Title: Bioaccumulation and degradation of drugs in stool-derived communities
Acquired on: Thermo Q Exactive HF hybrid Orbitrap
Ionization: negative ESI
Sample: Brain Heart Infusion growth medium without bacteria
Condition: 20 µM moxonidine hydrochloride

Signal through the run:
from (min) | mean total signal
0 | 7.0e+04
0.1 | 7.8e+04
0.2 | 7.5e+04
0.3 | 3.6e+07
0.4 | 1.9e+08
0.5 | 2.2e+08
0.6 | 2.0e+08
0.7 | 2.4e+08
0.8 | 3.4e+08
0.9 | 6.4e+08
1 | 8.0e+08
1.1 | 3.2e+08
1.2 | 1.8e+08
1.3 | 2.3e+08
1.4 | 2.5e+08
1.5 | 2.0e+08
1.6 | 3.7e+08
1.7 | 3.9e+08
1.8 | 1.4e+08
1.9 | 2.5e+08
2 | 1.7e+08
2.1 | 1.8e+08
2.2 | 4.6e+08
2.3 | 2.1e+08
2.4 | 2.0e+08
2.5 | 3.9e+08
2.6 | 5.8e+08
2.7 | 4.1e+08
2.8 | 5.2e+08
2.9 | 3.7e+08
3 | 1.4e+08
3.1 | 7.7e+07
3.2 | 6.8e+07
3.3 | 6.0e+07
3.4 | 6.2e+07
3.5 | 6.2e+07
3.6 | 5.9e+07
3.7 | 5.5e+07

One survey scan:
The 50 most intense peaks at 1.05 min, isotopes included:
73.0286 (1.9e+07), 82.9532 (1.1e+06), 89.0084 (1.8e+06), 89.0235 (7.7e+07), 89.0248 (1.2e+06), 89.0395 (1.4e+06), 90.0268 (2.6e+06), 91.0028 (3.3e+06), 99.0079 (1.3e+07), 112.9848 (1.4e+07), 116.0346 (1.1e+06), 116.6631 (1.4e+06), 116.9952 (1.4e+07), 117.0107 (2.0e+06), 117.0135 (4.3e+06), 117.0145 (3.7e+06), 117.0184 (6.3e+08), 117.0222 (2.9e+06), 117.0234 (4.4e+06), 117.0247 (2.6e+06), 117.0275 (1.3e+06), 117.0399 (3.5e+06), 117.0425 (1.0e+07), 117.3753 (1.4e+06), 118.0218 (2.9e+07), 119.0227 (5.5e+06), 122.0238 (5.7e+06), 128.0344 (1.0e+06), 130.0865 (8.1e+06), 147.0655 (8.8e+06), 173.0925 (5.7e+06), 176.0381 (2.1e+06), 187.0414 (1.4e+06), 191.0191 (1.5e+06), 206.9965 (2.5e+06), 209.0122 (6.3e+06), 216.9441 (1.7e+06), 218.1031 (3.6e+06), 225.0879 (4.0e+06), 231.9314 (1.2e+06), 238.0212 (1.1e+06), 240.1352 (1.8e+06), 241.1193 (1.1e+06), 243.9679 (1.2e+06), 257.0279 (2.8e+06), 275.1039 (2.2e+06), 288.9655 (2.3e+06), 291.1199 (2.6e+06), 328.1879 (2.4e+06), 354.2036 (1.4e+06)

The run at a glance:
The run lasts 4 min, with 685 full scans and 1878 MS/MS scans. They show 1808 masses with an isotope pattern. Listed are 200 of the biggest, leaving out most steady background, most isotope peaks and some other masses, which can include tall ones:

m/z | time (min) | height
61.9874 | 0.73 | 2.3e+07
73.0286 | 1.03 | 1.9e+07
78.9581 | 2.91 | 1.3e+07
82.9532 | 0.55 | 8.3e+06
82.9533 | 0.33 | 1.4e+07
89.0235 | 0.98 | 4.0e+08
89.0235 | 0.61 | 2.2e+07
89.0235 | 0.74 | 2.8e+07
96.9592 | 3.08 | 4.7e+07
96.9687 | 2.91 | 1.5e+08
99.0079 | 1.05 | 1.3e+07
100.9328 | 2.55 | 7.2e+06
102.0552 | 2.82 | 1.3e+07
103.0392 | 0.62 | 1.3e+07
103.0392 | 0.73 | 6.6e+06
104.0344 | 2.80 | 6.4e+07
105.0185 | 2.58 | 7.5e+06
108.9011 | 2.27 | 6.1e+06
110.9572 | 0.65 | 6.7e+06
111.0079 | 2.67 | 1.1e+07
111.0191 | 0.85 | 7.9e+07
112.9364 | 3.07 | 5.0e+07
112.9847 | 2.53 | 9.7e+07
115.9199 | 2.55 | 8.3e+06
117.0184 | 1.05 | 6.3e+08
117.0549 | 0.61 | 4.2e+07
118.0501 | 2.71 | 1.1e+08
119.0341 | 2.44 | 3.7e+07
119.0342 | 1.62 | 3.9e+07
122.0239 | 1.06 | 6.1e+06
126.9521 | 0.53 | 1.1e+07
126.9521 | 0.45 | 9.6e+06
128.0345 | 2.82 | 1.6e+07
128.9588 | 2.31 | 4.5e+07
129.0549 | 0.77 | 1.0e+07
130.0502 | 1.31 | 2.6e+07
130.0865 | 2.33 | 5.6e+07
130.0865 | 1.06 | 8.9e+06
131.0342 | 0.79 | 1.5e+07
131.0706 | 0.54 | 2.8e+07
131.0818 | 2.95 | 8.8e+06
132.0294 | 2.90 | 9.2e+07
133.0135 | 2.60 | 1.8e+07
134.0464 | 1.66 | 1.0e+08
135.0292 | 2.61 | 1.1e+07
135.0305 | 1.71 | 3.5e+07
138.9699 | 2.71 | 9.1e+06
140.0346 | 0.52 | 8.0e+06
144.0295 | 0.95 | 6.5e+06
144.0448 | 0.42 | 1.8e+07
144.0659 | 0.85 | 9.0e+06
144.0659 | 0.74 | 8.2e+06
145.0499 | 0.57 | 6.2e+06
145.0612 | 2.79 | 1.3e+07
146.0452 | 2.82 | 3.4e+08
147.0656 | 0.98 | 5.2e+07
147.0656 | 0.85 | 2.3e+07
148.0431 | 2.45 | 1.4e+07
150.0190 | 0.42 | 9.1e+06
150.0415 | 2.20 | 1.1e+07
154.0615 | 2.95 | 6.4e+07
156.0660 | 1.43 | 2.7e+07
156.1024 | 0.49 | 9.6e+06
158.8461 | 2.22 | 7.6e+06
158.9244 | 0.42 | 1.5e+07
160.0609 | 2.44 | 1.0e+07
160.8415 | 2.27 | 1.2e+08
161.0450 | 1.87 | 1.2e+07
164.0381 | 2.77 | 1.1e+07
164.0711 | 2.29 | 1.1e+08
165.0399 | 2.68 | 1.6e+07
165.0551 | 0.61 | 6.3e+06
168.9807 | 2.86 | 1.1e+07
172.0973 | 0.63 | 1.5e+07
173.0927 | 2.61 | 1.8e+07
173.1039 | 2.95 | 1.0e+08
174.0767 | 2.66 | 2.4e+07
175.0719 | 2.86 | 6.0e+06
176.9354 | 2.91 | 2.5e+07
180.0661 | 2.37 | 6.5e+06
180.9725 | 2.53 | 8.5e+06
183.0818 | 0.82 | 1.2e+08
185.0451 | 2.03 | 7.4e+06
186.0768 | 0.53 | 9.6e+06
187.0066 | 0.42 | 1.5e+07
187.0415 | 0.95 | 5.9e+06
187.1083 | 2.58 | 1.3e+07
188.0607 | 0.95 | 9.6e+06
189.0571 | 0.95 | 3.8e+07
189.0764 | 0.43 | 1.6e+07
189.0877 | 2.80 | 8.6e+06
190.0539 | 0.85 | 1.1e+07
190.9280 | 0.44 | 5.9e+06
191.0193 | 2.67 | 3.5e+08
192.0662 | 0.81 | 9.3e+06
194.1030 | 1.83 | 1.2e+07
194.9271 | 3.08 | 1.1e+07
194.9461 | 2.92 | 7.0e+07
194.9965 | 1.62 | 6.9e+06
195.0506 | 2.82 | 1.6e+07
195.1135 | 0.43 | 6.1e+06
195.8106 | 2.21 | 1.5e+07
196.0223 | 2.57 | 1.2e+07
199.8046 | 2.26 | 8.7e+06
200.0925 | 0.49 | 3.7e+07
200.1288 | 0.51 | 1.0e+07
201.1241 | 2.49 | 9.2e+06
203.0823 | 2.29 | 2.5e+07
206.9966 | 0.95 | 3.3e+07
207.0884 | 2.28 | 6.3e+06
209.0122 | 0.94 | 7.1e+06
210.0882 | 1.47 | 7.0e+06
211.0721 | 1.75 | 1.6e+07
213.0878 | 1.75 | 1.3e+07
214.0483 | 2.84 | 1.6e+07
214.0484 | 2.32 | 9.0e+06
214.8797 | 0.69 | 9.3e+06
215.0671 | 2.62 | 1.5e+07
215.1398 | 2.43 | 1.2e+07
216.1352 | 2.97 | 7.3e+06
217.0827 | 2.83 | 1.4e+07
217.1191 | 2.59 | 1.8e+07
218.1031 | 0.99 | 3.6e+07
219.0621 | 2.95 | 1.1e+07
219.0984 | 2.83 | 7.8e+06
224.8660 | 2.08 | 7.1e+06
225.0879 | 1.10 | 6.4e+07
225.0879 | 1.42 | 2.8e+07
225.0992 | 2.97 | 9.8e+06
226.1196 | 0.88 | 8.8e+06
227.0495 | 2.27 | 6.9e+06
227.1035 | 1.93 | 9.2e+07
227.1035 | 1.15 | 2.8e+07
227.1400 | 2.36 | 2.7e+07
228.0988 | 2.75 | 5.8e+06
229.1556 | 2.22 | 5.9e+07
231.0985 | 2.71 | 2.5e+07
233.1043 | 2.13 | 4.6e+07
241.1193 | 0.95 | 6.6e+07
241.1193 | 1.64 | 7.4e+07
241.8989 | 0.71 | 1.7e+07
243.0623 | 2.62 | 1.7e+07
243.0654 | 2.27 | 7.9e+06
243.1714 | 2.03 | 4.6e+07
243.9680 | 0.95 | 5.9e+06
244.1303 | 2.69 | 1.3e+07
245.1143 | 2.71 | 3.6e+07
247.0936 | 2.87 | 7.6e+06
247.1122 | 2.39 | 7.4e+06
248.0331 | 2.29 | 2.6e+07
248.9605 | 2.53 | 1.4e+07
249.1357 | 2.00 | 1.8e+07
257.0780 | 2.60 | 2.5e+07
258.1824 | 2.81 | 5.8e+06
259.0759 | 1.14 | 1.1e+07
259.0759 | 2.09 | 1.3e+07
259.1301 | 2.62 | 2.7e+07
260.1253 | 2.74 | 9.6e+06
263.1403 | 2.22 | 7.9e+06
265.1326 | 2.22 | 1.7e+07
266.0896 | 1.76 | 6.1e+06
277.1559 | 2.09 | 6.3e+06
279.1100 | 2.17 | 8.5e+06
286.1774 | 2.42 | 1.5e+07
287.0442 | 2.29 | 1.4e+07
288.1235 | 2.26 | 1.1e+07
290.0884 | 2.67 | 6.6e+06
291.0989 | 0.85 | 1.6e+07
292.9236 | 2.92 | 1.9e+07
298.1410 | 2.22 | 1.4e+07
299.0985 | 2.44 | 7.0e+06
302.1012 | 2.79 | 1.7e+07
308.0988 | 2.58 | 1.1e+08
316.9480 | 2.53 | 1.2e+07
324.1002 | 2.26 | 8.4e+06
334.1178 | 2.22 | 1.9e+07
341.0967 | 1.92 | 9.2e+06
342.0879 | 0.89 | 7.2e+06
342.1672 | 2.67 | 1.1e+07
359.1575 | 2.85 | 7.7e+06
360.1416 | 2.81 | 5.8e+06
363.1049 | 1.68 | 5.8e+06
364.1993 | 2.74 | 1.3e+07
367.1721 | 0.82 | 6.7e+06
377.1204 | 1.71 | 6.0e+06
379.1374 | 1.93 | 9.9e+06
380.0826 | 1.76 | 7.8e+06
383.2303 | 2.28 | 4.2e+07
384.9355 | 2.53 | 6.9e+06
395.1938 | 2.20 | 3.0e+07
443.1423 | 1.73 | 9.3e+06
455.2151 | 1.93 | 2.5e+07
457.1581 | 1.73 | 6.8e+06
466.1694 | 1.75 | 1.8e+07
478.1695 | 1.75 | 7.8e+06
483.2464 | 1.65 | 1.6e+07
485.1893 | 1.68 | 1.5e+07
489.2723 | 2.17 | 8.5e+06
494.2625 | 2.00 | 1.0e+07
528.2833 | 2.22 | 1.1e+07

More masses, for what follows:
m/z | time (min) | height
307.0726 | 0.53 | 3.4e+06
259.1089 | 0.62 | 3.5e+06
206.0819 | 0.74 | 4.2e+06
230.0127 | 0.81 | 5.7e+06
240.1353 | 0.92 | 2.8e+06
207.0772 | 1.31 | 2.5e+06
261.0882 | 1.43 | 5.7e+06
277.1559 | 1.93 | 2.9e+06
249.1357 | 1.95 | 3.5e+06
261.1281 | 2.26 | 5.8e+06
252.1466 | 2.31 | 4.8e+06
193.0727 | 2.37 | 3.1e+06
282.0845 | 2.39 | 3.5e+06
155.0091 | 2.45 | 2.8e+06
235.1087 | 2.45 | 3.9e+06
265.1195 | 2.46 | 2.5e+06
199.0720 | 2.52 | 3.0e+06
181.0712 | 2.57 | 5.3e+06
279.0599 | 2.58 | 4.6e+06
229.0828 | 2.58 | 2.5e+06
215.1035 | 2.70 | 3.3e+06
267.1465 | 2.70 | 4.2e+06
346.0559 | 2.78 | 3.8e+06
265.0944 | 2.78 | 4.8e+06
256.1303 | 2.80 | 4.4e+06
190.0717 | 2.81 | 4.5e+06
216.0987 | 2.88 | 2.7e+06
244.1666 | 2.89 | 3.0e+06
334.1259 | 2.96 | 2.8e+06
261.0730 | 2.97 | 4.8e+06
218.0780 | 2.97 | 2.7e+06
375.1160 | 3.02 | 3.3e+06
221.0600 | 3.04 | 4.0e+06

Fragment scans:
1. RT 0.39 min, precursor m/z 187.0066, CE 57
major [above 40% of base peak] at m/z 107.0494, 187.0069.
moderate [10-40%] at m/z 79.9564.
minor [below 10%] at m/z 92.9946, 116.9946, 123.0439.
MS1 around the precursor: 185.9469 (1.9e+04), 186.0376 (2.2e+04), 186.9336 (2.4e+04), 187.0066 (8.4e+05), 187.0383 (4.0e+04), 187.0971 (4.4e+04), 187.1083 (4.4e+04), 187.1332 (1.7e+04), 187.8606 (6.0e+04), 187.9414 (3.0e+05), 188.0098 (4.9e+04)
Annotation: Neutral losses: SO3 to 107.0494. Likely p-Cresol sulfate, Cc1ccc(OS(=O)(=O)O)cc1 (C7H8O4S, [M-H]-). Class: Organic sulfuric acids and derivatives.
Chance of each structure for C7H8O4S [M-H]-:
p-Cresol sulfate, Cc1ccc(OS(=O)(=O)O)cc1, p=0.73
o-cresol sulfate, Cc1ccccc1OS(=O)(=O)O, p=0.05
other, p=0.22

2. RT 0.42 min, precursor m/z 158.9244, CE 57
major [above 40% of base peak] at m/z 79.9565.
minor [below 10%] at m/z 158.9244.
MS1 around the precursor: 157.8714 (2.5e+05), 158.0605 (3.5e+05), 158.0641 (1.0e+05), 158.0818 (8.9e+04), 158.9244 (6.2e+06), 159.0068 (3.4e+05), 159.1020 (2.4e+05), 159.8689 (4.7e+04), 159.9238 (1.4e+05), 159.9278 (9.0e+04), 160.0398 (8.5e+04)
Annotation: Likely (sulfodisulfanyl)methane, CSSS(=O)(=O)O (CH4O3S3, [M-H]-).
Chance of each structure for CH4O3S3 [M-H]-:
(sulfodisulfanyl)methane, CSSS(=O)(=O)O, p=0.74
other, p=0.26

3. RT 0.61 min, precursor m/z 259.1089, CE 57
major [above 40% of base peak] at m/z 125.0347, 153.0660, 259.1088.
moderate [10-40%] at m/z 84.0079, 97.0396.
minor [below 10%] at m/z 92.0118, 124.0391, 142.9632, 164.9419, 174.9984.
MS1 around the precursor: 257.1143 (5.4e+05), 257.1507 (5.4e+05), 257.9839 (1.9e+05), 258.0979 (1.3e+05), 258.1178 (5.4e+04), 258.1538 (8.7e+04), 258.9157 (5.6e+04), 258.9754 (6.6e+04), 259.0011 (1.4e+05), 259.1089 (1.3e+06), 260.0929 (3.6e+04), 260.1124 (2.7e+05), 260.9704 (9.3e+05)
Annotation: cyclo(tyrosyl-prolyl), C14H16N2O3, [M-H]-, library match (level 2). SMILES O=C1C(Cc2ccc(O)cc2)N=C(O)C2CCCN12. Compound class: Organic acids and derivatives > Carboxylic acids and derivatives.

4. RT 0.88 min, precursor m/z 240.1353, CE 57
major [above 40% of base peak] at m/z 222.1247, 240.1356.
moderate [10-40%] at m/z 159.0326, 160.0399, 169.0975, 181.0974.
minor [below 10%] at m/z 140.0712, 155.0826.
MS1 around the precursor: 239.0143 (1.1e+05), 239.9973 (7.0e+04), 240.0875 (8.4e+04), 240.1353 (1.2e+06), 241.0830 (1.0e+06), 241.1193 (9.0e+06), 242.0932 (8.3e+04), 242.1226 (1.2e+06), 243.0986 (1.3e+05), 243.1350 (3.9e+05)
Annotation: Neutral losses: H2O to 222.1247. Tentatively CC(C)CC1NC(=O)C(CCC(N)=O)NC1=O or a related isomer (C11H19N3O3, [M-H]-). Class: Carboxylic acids and derivatives.

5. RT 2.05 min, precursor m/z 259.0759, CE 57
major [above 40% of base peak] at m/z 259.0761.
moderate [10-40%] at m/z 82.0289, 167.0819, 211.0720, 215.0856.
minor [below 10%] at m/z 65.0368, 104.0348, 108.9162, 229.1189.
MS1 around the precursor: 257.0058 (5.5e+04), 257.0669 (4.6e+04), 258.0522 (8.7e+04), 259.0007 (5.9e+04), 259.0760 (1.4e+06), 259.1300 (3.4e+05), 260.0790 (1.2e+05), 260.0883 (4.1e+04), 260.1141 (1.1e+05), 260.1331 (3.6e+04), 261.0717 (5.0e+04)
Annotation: Neutral losses: CO2 to 215.0856, CH4S to 211.0720. [M-H]- of C10H16N2O4S; probably PyroGlu-Met, CSCCC(NC(=O)C1CCC(=O)N1)C(=O)O or a near isomer. Class: Carboxylic acids and derivatives.

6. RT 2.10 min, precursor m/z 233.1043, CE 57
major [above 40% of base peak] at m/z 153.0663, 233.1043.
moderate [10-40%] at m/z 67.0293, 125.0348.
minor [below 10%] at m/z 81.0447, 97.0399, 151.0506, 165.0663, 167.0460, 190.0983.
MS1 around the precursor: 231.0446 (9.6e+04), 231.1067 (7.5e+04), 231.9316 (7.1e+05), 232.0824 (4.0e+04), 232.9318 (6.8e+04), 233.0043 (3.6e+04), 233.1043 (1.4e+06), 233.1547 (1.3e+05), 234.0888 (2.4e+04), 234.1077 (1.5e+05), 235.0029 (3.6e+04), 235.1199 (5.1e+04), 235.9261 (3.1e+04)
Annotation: C11H14N4O2, [M-H]-: Cyclo(his-pro) or an isomer (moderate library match). O=C1NC(Cc2cnc[nH]2)C(=O)N2CCCC12. Compound class: Organic acids and derivatives > Carboxylic acids and derivatives.

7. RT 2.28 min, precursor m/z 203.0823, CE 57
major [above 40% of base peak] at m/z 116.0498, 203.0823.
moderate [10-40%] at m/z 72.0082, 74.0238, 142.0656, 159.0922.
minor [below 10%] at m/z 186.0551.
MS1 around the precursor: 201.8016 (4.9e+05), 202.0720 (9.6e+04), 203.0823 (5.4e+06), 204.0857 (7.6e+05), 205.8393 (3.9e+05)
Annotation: Tryptophan, C11H12N2O2, [M-H]-, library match (level 2). SMILES NC(Cc1c[nH]c2ccccc12)C(=O)O. (Indoles and derivatives)

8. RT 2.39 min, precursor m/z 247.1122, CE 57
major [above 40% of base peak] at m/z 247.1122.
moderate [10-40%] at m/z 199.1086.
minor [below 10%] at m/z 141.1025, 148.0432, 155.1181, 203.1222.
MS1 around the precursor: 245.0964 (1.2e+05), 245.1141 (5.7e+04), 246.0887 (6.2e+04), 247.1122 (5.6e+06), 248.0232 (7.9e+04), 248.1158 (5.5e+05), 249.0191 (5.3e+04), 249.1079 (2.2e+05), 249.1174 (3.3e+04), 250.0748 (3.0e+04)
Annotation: Neutral losses: CO2 to 203.1222, CH4S to 199.1086. [M-H]- of C10H20N2O3S; probably CSCCC(NC(=O)C(N)C(C)C)C(=O)O or a near isomer. Class: Carboxylic acids and derivatives.

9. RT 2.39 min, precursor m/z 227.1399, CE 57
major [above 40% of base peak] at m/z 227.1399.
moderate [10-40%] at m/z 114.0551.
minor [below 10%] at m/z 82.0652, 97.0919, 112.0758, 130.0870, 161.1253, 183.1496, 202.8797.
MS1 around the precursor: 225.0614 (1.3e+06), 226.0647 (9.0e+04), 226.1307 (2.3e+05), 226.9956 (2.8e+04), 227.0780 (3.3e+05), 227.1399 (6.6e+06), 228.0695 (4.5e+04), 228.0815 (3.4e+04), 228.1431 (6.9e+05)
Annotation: Neutral losses: CO2 to 183.1496. [M-H]- of C11H20N2O3; probably Leucylproline, CC(C)CC(N)C(=O)N1CCCC1C(=O)O or a near isomer. Class: Carboxylic acids and derivatives.

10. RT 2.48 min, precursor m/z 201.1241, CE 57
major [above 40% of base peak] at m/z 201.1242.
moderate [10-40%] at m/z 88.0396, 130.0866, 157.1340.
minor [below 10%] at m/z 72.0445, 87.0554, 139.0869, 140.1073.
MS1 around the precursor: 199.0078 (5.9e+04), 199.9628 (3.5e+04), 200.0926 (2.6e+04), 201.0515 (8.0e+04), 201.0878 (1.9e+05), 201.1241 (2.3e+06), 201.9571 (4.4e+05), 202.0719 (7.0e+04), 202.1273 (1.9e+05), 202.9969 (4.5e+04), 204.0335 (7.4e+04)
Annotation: Level 3: C9H18N2O3 | [M-H]- | Ala-Leu or isomer | CC(C)CC(NC(=O)C(C)N)C(=O)O Alternative with the same formula: Ala-Ile (CCC(C)C(NC(=O)C(C)N)C(=O)O). (Organic acids and derivatives / Carboxylic acids and derivatives)

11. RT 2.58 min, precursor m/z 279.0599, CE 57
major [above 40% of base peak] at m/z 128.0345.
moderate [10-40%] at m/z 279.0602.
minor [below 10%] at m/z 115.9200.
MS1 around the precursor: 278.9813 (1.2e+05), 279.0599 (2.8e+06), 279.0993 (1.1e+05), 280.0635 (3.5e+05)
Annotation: Tentatively PyroGlu-Glu, O=C(O)CCC(NC(=O)C1CCC(=O)N1)C(=O)O or a related isomer (C10H14N2O6, [M+Na-2H]-). Class: Carboxylic acids and derivatives. This ion alone may not settle the call.

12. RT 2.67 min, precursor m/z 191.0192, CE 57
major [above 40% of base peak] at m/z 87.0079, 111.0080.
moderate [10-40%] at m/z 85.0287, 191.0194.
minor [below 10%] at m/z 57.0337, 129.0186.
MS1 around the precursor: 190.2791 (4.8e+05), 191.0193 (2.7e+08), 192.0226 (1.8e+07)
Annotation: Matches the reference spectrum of Citric acid. Formula C6H8O7, ion [M-H]-, structure O=C(O)CC(O)(CC(=O)O)C(=O)O. Class: Organic acids and derivatives > Carboxylic acids and derivatives.

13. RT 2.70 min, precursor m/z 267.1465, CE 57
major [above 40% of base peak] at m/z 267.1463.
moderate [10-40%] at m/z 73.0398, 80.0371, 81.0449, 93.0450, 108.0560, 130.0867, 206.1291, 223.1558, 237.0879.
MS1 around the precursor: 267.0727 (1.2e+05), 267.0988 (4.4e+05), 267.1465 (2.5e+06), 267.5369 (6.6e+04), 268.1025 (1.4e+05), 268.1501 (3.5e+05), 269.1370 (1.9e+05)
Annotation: Neutral losses: CO2 to 223.1558. Tentatively Histidinyl-Leucine, CC(C)CC(NC(=O)C(N)Cc1c[nH]cn1)C(=O)O or a related isomer (C12H20N4O3, [M-H]-). Class: Carboxylic acids and derivatives.
Chance of each structure for C12H20N4O3 [M-H]-:
Histidinyl-Leucine, CC(C)CC(NC(=O)C(N)Cc1c[nH]cn1)C(=O)O, p=0.26
Histidinyl-Isoleucine, CCC(C)C(NC(=O)C(N)Cc1c[nH]cn1)C(=O)O, p=0.16
other, p=0.58

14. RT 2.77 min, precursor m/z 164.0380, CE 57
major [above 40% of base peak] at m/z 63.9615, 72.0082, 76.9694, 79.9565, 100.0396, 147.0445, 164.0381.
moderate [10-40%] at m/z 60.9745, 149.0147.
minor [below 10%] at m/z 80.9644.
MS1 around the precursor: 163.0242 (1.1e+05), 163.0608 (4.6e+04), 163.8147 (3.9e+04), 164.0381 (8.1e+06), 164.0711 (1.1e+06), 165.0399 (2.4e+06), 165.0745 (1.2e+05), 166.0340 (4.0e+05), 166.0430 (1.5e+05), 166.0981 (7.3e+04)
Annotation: Level 2: Methionine sulfoxide | C5H11NO3S | [M-H]- | CS(=O)CCC(N)C(=O)O. (Organic acids and derivatives > Carboxylic acids and derivatives)

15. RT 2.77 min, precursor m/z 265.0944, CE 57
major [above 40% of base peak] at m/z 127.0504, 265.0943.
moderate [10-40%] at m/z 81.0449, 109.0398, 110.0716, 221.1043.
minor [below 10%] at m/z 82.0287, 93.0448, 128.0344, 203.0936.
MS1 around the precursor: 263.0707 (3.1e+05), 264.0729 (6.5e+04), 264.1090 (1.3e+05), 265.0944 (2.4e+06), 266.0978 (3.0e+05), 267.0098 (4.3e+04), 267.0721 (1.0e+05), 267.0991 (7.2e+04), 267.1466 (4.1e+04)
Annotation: Neutral losses: CO2 to 221.1043. [M-H]- of C11H14N4O4; probably O=C1CCC(C(=O)NC(Cc2cnc[nH]2)C(=O)O)N1 or a near isomer. Class: Carboxylic acids and derivatives.

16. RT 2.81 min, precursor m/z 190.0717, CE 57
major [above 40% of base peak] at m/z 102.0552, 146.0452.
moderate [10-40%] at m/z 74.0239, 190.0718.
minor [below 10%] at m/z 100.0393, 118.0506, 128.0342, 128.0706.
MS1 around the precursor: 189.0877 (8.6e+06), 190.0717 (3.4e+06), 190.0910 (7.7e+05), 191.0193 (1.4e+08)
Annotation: Tentatively N-lactoylthreonine, CC(O)C(=O)NC(C(=O)O)C(C)O (C7H13NO5, [M-H]-). Class: Carboxylic acids and derivatives.
Chance of each structure for C7H13NO5 [M-H]-:
N-lactoylthreonine, CC(O)C(=O)NC(C(=O)O)C(C)O, p=0.65
other, p=0.35

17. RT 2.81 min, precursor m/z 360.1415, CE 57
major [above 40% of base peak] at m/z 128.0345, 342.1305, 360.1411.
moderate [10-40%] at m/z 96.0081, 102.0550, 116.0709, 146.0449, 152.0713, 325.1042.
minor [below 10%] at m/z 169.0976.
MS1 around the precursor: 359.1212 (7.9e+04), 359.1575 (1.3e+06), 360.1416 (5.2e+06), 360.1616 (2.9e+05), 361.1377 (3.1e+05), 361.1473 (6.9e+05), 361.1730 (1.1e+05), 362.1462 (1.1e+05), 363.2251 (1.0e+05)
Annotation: Neutral losses: H2O to 342.1305, H2O + NH3 to 325.1042. Tentatively Asp-Val-Glu, CC(C)C(NC(=O)C(N)CC(=O)O)C(=O)NC(CCC(=O)O)C(=O)O or a related isomer (C14H23N3O8, [M-H]-). Class: Polypeptides.

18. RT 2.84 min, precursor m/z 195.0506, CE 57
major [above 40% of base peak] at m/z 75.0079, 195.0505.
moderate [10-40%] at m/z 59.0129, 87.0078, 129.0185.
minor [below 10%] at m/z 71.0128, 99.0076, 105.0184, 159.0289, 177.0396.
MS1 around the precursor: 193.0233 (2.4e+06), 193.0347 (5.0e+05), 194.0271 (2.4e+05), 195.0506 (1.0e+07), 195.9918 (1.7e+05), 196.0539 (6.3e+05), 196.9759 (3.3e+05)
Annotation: [M-H]- of C6H12O7. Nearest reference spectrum Gluconic acid, C(O)(CO)C(O)C(O)C(O)C(=O)O; the fit is partial, so an isomer is as likely. Belongs to Organic oxygen compounds / Organooxygen compounds.

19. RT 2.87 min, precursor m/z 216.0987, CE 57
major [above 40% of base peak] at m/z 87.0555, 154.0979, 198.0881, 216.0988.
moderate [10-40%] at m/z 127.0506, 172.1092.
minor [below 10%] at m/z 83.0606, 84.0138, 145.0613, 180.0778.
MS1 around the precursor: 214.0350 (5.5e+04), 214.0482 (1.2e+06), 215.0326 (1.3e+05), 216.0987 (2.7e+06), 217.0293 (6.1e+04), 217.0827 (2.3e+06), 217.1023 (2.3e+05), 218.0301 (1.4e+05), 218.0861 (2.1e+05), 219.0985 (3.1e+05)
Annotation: Level 2: Alanyl-l-glutamine | C8H15N3O4 | [M-H]- | CC(N)C(=O)NC(CCC(N)=O)C(=O)O. Belongs to Organic acids and derivatives / Carboxylic acids and derivatives.

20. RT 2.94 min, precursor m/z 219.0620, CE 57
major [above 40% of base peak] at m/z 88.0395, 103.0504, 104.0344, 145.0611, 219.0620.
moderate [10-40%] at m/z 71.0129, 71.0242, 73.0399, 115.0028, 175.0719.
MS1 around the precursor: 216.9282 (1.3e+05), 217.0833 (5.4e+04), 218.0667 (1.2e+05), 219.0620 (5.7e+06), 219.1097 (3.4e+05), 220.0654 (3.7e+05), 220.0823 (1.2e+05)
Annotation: Neutral losses: CO2 to 175.0719, C2H2O3 to 145.0611. Tentatively H-ser-asp-oh, NC(CO)C(=O)NC(CC(=O)O)C(=O)O or a related isomer (C7H12N2O6, [M-H]-). Class: Carboxylic acids and derivatives.

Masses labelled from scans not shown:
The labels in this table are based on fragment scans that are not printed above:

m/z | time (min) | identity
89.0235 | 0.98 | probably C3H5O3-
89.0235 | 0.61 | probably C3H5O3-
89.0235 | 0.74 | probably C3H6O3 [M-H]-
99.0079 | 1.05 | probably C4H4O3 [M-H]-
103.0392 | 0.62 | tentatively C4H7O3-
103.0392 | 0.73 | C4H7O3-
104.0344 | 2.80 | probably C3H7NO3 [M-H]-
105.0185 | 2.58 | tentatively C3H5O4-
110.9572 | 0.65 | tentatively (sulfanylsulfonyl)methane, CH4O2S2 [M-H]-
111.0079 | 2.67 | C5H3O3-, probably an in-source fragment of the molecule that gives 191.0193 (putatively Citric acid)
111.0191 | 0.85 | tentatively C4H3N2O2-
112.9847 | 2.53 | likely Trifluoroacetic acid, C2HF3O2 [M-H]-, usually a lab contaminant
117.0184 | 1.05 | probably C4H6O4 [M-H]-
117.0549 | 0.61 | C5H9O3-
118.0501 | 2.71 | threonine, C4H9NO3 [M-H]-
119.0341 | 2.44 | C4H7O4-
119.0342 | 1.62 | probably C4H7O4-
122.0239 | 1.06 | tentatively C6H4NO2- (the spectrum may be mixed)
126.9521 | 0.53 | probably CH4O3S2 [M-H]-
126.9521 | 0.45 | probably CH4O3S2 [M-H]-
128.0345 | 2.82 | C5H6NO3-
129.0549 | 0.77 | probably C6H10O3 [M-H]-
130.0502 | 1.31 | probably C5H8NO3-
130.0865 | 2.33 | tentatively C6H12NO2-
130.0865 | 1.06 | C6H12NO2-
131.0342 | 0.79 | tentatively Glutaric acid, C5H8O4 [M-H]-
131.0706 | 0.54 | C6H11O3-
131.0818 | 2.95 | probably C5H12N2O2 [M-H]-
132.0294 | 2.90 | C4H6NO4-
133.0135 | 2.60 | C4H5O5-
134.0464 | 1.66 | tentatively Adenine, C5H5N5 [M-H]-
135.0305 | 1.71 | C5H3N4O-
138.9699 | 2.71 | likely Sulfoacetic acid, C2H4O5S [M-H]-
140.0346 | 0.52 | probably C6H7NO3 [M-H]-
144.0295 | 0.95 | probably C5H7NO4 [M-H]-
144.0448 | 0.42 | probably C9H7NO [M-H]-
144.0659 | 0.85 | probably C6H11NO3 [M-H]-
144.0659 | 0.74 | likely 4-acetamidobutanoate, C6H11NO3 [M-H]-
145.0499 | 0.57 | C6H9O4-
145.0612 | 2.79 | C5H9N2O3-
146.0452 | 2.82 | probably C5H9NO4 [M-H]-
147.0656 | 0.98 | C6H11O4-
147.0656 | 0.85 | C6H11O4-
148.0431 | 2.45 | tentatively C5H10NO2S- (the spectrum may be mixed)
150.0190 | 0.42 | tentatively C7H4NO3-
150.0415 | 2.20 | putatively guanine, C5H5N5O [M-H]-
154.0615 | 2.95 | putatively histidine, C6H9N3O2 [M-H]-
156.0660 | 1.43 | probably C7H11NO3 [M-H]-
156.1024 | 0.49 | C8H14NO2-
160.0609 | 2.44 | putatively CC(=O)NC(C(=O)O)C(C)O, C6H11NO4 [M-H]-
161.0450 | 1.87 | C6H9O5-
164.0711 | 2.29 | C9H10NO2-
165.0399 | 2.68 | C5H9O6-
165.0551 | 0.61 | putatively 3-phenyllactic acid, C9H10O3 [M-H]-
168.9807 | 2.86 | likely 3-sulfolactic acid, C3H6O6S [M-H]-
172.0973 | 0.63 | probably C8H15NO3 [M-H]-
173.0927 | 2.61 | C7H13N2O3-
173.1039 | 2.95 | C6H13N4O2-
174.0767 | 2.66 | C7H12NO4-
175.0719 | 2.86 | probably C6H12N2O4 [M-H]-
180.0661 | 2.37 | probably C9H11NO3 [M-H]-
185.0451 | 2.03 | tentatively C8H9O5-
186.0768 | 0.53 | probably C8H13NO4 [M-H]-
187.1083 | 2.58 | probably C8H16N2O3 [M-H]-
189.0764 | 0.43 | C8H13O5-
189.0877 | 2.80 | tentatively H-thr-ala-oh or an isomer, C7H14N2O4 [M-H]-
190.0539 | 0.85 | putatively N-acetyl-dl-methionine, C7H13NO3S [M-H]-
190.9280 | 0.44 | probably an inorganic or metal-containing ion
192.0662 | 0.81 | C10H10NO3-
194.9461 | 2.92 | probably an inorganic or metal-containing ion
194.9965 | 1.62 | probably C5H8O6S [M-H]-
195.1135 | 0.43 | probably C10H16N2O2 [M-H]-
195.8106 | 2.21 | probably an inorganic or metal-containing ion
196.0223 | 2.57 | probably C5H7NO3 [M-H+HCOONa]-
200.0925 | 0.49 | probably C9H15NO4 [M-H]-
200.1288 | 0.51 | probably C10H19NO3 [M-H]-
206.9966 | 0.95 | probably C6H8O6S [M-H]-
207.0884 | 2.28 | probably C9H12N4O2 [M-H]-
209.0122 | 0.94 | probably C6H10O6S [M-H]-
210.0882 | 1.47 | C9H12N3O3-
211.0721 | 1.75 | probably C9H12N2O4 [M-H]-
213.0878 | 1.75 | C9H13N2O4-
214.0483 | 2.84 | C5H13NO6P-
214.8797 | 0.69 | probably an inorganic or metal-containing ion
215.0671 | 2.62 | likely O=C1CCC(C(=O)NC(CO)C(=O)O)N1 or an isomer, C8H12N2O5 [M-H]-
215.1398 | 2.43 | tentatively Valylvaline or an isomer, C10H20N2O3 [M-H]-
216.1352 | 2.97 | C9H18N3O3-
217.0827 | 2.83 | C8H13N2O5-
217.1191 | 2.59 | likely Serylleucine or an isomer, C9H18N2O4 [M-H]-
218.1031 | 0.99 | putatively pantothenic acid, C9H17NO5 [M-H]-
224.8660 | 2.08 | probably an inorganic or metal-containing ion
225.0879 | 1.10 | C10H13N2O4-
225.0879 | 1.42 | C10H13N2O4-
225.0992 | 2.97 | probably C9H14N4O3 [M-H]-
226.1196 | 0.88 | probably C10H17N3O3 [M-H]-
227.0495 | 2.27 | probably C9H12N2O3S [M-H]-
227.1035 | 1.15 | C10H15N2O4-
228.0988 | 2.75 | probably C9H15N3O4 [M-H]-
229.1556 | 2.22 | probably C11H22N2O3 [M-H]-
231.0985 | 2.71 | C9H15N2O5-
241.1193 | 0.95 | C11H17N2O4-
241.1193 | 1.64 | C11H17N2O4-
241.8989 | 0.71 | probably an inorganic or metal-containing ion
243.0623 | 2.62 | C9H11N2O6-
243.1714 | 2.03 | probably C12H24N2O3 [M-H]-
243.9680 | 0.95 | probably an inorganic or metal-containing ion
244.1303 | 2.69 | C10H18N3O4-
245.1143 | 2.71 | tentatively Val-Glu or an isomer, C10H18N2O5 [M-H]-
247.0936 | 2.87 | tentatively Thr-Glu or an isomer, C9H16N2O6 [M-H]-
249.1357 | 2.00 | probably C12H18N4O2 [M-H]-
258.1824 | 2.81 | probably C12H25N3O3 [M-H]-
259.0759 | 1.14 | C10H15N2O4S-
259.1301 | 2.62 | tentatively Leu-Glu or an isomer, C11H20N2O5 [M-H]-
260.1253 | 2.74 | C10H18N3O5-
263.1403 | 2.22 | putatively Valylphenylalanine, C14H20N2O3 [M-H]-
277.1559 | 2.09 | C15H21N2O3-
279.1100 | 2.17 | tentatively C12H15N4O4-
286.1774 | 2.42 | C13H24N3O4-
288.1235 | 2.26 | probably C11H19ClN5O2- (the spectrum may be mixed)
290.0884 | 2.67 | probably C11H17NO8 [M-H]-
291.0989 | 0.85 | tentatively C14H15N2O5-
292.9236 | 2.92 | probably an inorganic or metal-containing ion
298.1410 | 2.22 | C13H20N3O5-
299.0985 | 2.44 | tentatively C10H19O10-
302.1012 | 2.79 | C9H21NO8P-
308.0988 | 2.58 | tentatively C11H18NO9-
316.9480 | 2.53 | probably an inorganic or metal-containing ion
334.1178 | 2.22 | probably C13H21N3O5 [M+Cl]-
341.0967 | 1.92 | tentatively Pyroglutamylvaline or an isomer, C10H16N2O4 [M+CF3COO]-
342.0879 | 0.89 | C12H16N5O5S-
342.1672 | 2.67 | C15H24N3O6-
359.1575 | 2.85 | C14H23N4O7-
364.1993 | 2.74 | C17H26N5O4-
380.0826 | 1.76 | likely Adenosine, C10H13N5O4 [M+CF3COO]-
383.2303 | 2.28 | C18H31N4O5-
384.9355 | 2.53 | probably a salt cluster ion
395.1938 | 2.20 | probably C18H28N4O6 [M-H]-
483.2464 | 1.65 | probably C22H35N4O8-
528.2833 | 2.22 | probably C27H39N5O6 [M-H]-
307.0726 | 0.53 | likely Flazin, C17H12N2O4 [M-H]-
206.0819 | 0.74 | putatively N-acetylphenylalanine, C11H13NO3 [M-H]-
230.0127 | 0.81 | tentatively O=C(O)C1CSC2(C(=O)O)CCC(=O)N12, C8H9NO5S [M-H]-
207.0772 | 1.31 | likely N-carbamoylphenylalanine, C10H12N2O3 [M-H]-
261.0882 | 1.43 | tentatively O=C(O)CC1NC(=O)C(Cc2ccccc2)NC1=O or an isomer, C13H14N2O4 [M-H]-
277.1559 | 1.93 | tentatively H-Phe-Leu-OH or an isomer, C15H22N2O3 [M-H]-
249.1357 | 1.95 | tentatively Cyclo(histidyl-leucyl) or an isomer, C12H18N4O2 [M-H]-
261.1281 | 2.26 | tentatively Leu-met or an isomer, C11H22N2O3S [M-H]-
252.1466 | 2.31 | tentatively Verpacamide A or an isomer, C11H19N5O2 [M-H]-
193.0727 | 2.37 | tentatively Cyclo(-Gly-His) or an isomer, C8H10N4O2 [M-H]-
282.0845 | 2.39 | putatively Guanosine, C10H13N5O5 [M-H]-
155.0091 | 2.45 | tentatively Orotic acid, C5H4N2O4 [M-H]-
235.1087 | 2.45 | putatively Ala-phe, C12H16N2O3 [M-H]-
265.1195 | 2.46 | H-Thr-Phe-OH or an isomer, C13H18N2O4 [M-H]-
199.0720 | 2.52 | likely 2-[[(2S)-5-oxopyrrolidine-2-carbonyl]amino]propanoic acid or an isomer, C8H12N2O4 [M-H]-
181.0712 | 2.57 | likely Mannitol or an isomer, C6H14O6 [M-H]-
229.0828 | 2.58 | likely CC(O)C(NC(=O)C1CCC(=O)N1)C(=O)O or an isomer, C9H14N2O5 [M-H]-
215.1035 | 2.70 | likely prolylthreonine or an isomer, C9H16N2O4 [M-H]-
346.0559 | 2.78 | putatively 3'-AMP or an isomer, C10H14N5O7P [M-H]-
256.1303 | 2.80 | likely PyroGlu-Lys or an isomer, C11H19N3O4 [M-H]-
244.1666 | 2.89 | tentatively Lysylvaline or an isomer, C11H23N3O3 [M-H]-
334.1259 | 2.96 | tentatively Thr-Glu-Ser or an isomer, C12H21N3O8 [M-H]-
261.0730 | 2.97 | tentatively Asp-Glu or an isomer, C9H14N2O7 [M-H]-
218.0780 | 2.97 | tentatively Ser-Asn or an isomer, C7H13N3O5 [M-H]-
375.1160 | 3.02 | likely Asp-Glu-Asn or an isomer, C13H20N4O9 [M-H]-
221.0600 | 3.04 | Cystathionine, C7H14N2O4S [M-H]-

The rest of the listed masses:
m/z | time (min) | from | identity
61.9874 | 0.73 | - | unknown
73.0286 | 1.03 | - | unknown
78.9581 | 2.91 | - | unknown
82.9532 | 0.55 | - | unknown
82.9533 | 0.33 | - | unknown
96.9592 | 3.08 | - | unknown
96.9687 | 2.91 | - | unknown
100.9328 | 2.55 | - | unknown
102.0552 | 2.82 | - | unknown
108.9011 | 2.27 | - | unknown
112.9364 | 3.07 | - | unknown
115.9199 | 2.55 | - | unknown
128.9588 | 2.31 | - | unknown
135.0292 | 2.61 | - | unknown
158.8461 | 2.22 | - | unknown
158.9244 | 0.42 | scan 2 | likely (sulfodisulfanyl)methane, CH4O3S3 [M-H]-
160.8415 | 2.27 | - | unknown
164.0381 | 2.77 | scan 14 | putatively Methionine sulfoxide, C5H11NO3S [M-H]-
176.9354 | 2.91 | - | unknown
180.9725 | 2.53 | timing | probably [M-H+HCOONa]- of the molecule that gives 112.9847 (likely Trifluoroacetic acid), usually a lab contaminant
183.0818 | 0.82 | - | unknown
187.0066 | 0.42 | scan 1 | likely p-Cresol sulfate, C7H8O4S [M-H]-
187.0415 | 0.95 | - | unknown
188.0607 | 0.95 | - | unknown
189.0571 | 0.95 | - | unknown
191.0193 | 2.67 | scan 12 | putatively Citric acid, C6H8O7 [M-H]-
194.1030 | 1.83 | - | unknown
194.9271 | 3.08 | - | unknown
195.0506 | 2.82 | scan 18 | tentatively Gluconic acid or an isomer, C6H12O7 [M-H]-
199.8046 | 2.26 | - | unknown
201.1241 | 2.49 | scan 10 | tentatively Ala-Leu or an isomer, C9H18N2O3 [M-H]-
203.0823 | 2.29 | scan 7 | putatively Tryptophan, C11H12N2O2 [M-H]-
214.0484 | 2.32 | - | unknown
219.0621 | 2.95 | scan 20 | tentatively H-ser-asp-oh or an isomer, C7H12N2O6 [M-H]-
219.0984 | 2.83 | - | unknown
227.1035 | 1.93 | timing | probably [M-H]- of the molecule that gives 341.0967 (tentatively Pyroglutamylvaline or an isomer)
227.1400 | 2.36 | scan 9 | likely Leucylproline or an isomer, C11H20N2O3 [M-H]-
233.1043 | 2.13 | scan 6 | tentatively Cyclo(his-pro) or an isomer, C11H14N4O2 [M-H]-
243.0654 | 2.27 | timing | probably [M+Cl]- of the molecule that gives 207.0884 (C9H12N4O2)
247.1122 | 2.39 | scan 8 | likely CSCCC(NC(=O)C(N)C(C)C)C(=O)O or an isomer, C10H20N2O3S [M-H]-
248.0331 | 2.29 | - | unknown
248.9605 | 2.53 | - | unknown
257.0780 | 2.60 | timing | probably [M-H]- of the molecule that gives 279.0599 (tentatively PyroGlu-Glu or an isomer)
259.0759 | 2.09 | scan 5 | likely PyroGlu-Met or an isomer, C10H16N2O4S [M-H]-
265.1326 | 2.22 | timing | probably [M+Cl]- of the molecule that gives 229.1556 (C11H22N2O3)
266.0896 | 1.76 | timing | probably [M-H]- of the molecule that gives 380.0826 (likely Adenosine)
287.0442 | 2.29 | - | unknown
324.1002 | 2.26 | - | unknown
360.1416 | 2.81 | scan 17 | tentatively Asp-Val-Glu or an isomer, C14H23N3O8 [M-H]-
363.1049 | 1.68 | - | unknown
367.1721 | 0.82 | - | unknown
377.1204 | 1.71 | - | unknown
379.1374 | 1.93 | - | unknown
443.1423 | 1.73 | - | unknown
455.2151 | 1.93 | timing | probably [2M-H]- of the molecule that gives 341.0967 (tentatively Pyroglutamylvaline or an isomer)
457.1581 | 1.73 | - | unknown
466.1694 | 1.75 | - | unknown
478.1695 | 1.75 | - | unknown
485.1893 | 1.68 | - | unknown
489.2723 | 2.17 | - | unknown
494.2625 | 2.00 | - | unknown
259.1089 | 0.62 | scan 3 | putatively cyclo(tyrosyl-prolyl), C14H16N2O3 [M-H]-
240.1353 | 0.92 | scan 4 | tentatively CC(C)CC1NC(=O)C(CCC(N)=O)NC1=O or an isomer, C11H19N3O3 [M-H]-
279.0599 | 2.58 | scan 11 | tentatively PyroGlu-Glu or an isomer, C10H14N2O6 [M+Na-2H]-
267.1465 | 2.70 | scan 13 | tentatively Histidinyl-Leucine or an isomer, C12H20N4O3 [M-H]-
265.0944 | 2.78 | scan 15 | likely O=C1CCC(C(=O)NC(Cc2cnc[nH]2)C(=O)O)N1 or an isomer, C11H14N4O4 [M-H]-
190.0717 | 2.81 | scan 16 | tentatively N-lactoylthreonine, C7H13NO5 [M-H]-
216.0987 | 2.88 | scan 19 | putatively Alanyl-l-glutamine, C8H15N3O4 [M-H]-

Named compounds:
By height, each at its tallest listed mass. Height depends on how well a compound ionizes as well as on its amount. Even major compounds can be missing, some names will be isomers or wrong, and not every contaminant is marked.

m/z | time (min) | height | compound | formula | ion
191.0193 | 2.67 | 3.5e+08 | putatively Citric acid | C6H8O7 | [M-H]-
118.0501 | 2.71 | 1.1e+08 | threonine | C4H9NO3 | [M-H]-
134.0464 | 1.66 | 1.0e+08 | tentatively Adenine | C5H5N5 | [M-H]-
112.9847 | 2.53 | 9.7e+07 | likely Trifluoroacetic acid, usually a lab contaminant | C2HF3O2 | [M-H]-
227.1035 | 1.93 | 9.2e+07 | tentatively Pyroglutamylvaline or an isomer | C10H16N2O4 | probably [M-H]-
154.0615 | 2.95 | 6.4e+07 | putatively histidine | C6H9N3O2 | [M-H]-
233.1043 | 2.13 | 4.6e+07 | tentatively Cyclo(his-pro) or an isomer | C11H14N4O2 | [M-H]-
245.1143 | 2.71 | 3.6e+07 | tentatively Val-Glu or an isomer | C10H18N2O5 | [M-H]-
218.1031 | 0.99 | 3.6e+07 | putatively pantothenic acid | C9H17NO5 | [M-H]-
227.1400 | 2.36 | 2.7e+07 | likely Leucylproline or an isomer | C11H20N2O3 | [M-H]-
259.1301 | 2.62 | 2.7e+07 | tentatively Leu-Glu or an isomer | C11H20N2O5 | [M-H]-
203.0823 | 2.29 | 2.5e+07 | putatively Tryptophan | C11H12N2O2 | [M-H]-
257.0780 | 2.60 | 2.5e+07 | tentatively PyroGlu-Glu or an isomer | C10H14N2O6 | probably [M-H]-
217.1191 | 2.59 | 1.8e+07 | likely Serylleucine or an isomer | C9H18N2O4 | [M-H]-
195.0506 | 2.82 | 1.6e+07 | tentatively Gluconic acid or an isomer | C6H12O7 | [M-H]-
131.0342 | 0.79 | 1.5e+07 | tentatively Glutaric acid | C5H8O4 | [M-H]-
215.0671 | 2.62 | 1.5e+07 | likely O=C1CCC(C(=O)NC(CO)C(=O)O)N1 or an isomer | C8H12N2O5 | [M-H]-
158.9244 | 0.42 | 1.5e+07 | likely (sulfodisulfanyl)methane | CH4O3S3 | [M-H]-
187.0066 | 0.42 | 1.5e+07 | likely p-Cresol sulfate | C7H8O4S | [M-H]-
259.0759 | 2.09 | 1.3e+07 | likely PyroGlu-Met or an isomer | C10H16N2O4S | [M-H]-
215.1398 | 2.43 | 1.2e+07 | tentatively Valylvaline or an isomer | C10H20N2O3 | [M-H]-
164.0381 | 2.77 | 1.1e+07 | putatively Methionine sulfoxide | C5H11NO3S | [M-H]-
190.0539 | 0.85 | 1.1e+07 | putatively N-acetyl-dl-methionine | C7H13NO3S | [M-H]-
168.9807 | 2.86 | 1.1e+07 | likely 3-sulfolactic acid | C3H6O6S | [M-H]-
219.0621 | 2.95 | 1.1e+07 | tentatively H-ser-asp-oh or an isomer | C7H12N2O6 | [M-H]-
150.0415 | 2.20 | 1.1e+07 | putatively guanine | C5H5N5O | [M-H]-
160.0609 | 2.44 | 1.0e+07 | putatively CC(=O)NC(C(=O)O)C(C)O | C6H11NO4 | [M-H]-
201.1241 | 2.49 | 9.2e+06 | tentatively Ala-Leu or an isomer | C9H18N2O3 | [M-H]-
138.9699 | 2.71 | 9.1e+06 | likely Sulfoacetic acid | C2H4O5S | [M-H]-
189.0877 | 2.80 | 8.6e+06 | tentatively H-thr-ala-oh or an isomer | C7H14N2O4 | [M-H]-
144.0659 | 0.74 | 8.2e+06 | likely 4-acetamidobutanoate | C6H11NO3 | [M-H]-
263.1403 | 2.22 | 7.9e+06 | putatively Valylphenylalanine | C14H20N2O3 | [M-H]-
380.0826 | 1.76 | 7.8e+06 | likely Adenosine | C10H13N5O4 | [M+CF3COO]-
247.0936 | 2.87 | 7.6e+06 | tentatively Thr-Glu or an isomer | C9H16N2O6 | [M-H]-
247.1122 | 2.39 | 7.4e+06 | likely CSCCC(NC(=O)C(N)C(C)C)C(=O)O or an isomer | C10H20N2O3S | [M-H]-
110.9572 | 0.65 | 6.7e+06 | tentatively (sulfanylsulfonyl)methane | CH4O2S2 | [M-H]-
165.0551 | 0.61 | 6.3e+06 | putatively 3-phenyllactic acid | C9H10O3 | [M-H]-
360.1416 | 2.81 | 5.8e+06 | tentatively Asp-Val-Glu or an isomer | C14H23N3O8 | [M-H]-
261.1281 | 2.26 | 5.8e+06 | tentatively Leu-met or an isomer | C11H22N2O3S | [M-H]-
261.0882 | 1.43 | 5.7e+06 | tentatively O=C(O)CC1NC(=O)C(Cc2ccccc2)NC1=O or an isomer | C13H14N2O4 | [M-H]-
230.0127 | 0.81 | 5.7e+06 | tentatively O=C(O)C1CSC2(C(=O)O)CCC(=O)N12 | C8H9NO5S | [M-H]-
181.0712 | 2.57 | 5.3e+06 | likely Mannitol or an isomer | C6H14O6 | [M-H]-
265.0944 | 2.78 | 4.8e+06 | likely O=C1CCC(C(=O)NC(Cc2cnc[nH]2)C(=O)O)N1 or an isomer | C11H14N4O4 | [M-H]-
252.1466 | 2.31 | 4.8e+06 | tentatively Verpacamide A or an isomer | C11H19N5O2 | [M-H]-
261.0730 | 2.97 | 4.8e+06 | tentatively Asp-Glu or an isomer | C9H14N2O7 | [M-H]-
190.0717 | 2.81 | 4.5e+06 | tentatively N-lactoylthreonine | C7H13NO5 | [M-H]-
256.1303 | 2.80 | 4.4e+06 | likely PyroGlu-Lys or an isomer | C11H19N3O4 | [M-H]-
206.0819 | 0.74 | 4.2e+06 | putatively N-acetylphenylalanine | C11H13NO3 | [M-H]-
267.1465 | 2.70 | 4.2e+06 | tentatively Histidinyl-Leucine or an isomer | C12H20N4O3 | [M-H]-
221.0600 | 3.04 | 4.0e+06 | Cystathionine | C7H14N2O4S | [M-H]-
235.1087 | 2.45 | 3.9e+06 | putatively Ala-phe | C12H16N2O3 | [M-H]-
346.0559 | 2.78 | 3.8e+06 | putatively 3'-AMP or an isomer | C10H14N5O7P | [M-H]-
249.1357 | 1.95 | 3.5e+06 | tentatively Cyclo(histidyl-leucyl) or an isomer | C12H18N4O2 | [M-H]-
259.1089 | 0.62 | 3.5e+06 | putatively cyclo(tyrosyl-prolyl) | C14H16N2O3 | [M-H]-
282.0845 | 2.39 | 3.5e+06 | putatively Guanosine | C10H13N5O5 | [M-H]-
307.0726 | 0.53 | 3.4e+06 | likely Flazin | C17H12N2O4 | [M-H]-
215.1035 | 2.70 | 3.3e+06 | likely prolylthreonine or an isomer | C9H16N2O4 | [M-H]-
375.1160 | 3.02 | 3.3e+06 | likely Asp-Glu-Asn or an isomer | C13H20N4O9 | [M-H]-
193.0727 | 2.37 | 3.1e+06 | tentatively Cyclo(-Gly-His) or an isomer | C8H10N4O2 | [M-H]-
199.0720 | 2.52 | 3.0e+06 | likely 2-[[(2S)-5-oxopyrrolidine-2-carbonyl]amino]propanoic acid or an isomer | C8H12N2O4 | [M-H]-
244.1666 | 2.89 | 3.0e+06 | tentatively Lysylvaline or an isomer | C11H23N3O3 | [M-H]-
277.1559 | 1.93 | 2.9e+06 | tentatively H-Phe-Leu-OH or an isomer | C15H22N2O3 | [M-H]-
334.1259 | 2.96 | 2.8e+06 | tentatively Thr-Glu-Ser or an isomer | C12H21N3O8 | [M-H]-
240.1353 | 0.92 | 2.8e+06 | tentatively CC(C)CC1NC(=O)C(CCC(N)=O)NC1=O or an isomer | C11H19N3O3 | [M-H]-
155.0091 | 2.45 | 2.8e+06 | tentatively Orotic acid | C5H4N2O4 | [M-H]-
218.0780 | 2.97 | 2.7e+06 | tentatively Ser-Asn or an isomer | C7H13N3O5 | [M-H]-
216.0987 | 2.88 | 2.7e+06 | putatively Alanyl-l-glutamine | C8H15N3O4 | [M-H]-
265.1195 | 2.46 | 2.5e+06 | H-Thr-Phe-OH or an isomer | C13H18N2O4 | [M-H]-
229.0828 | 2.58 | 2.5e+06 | likely CC(O)C(NC(=O)C1CCC(=O)N1)C(=O)O or an isomer | C9H14N2O5 | [M-H]-
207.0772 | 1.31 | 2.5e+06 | likely N-carbamoylphenylalanine | C10H12N2O3 | [M-H]-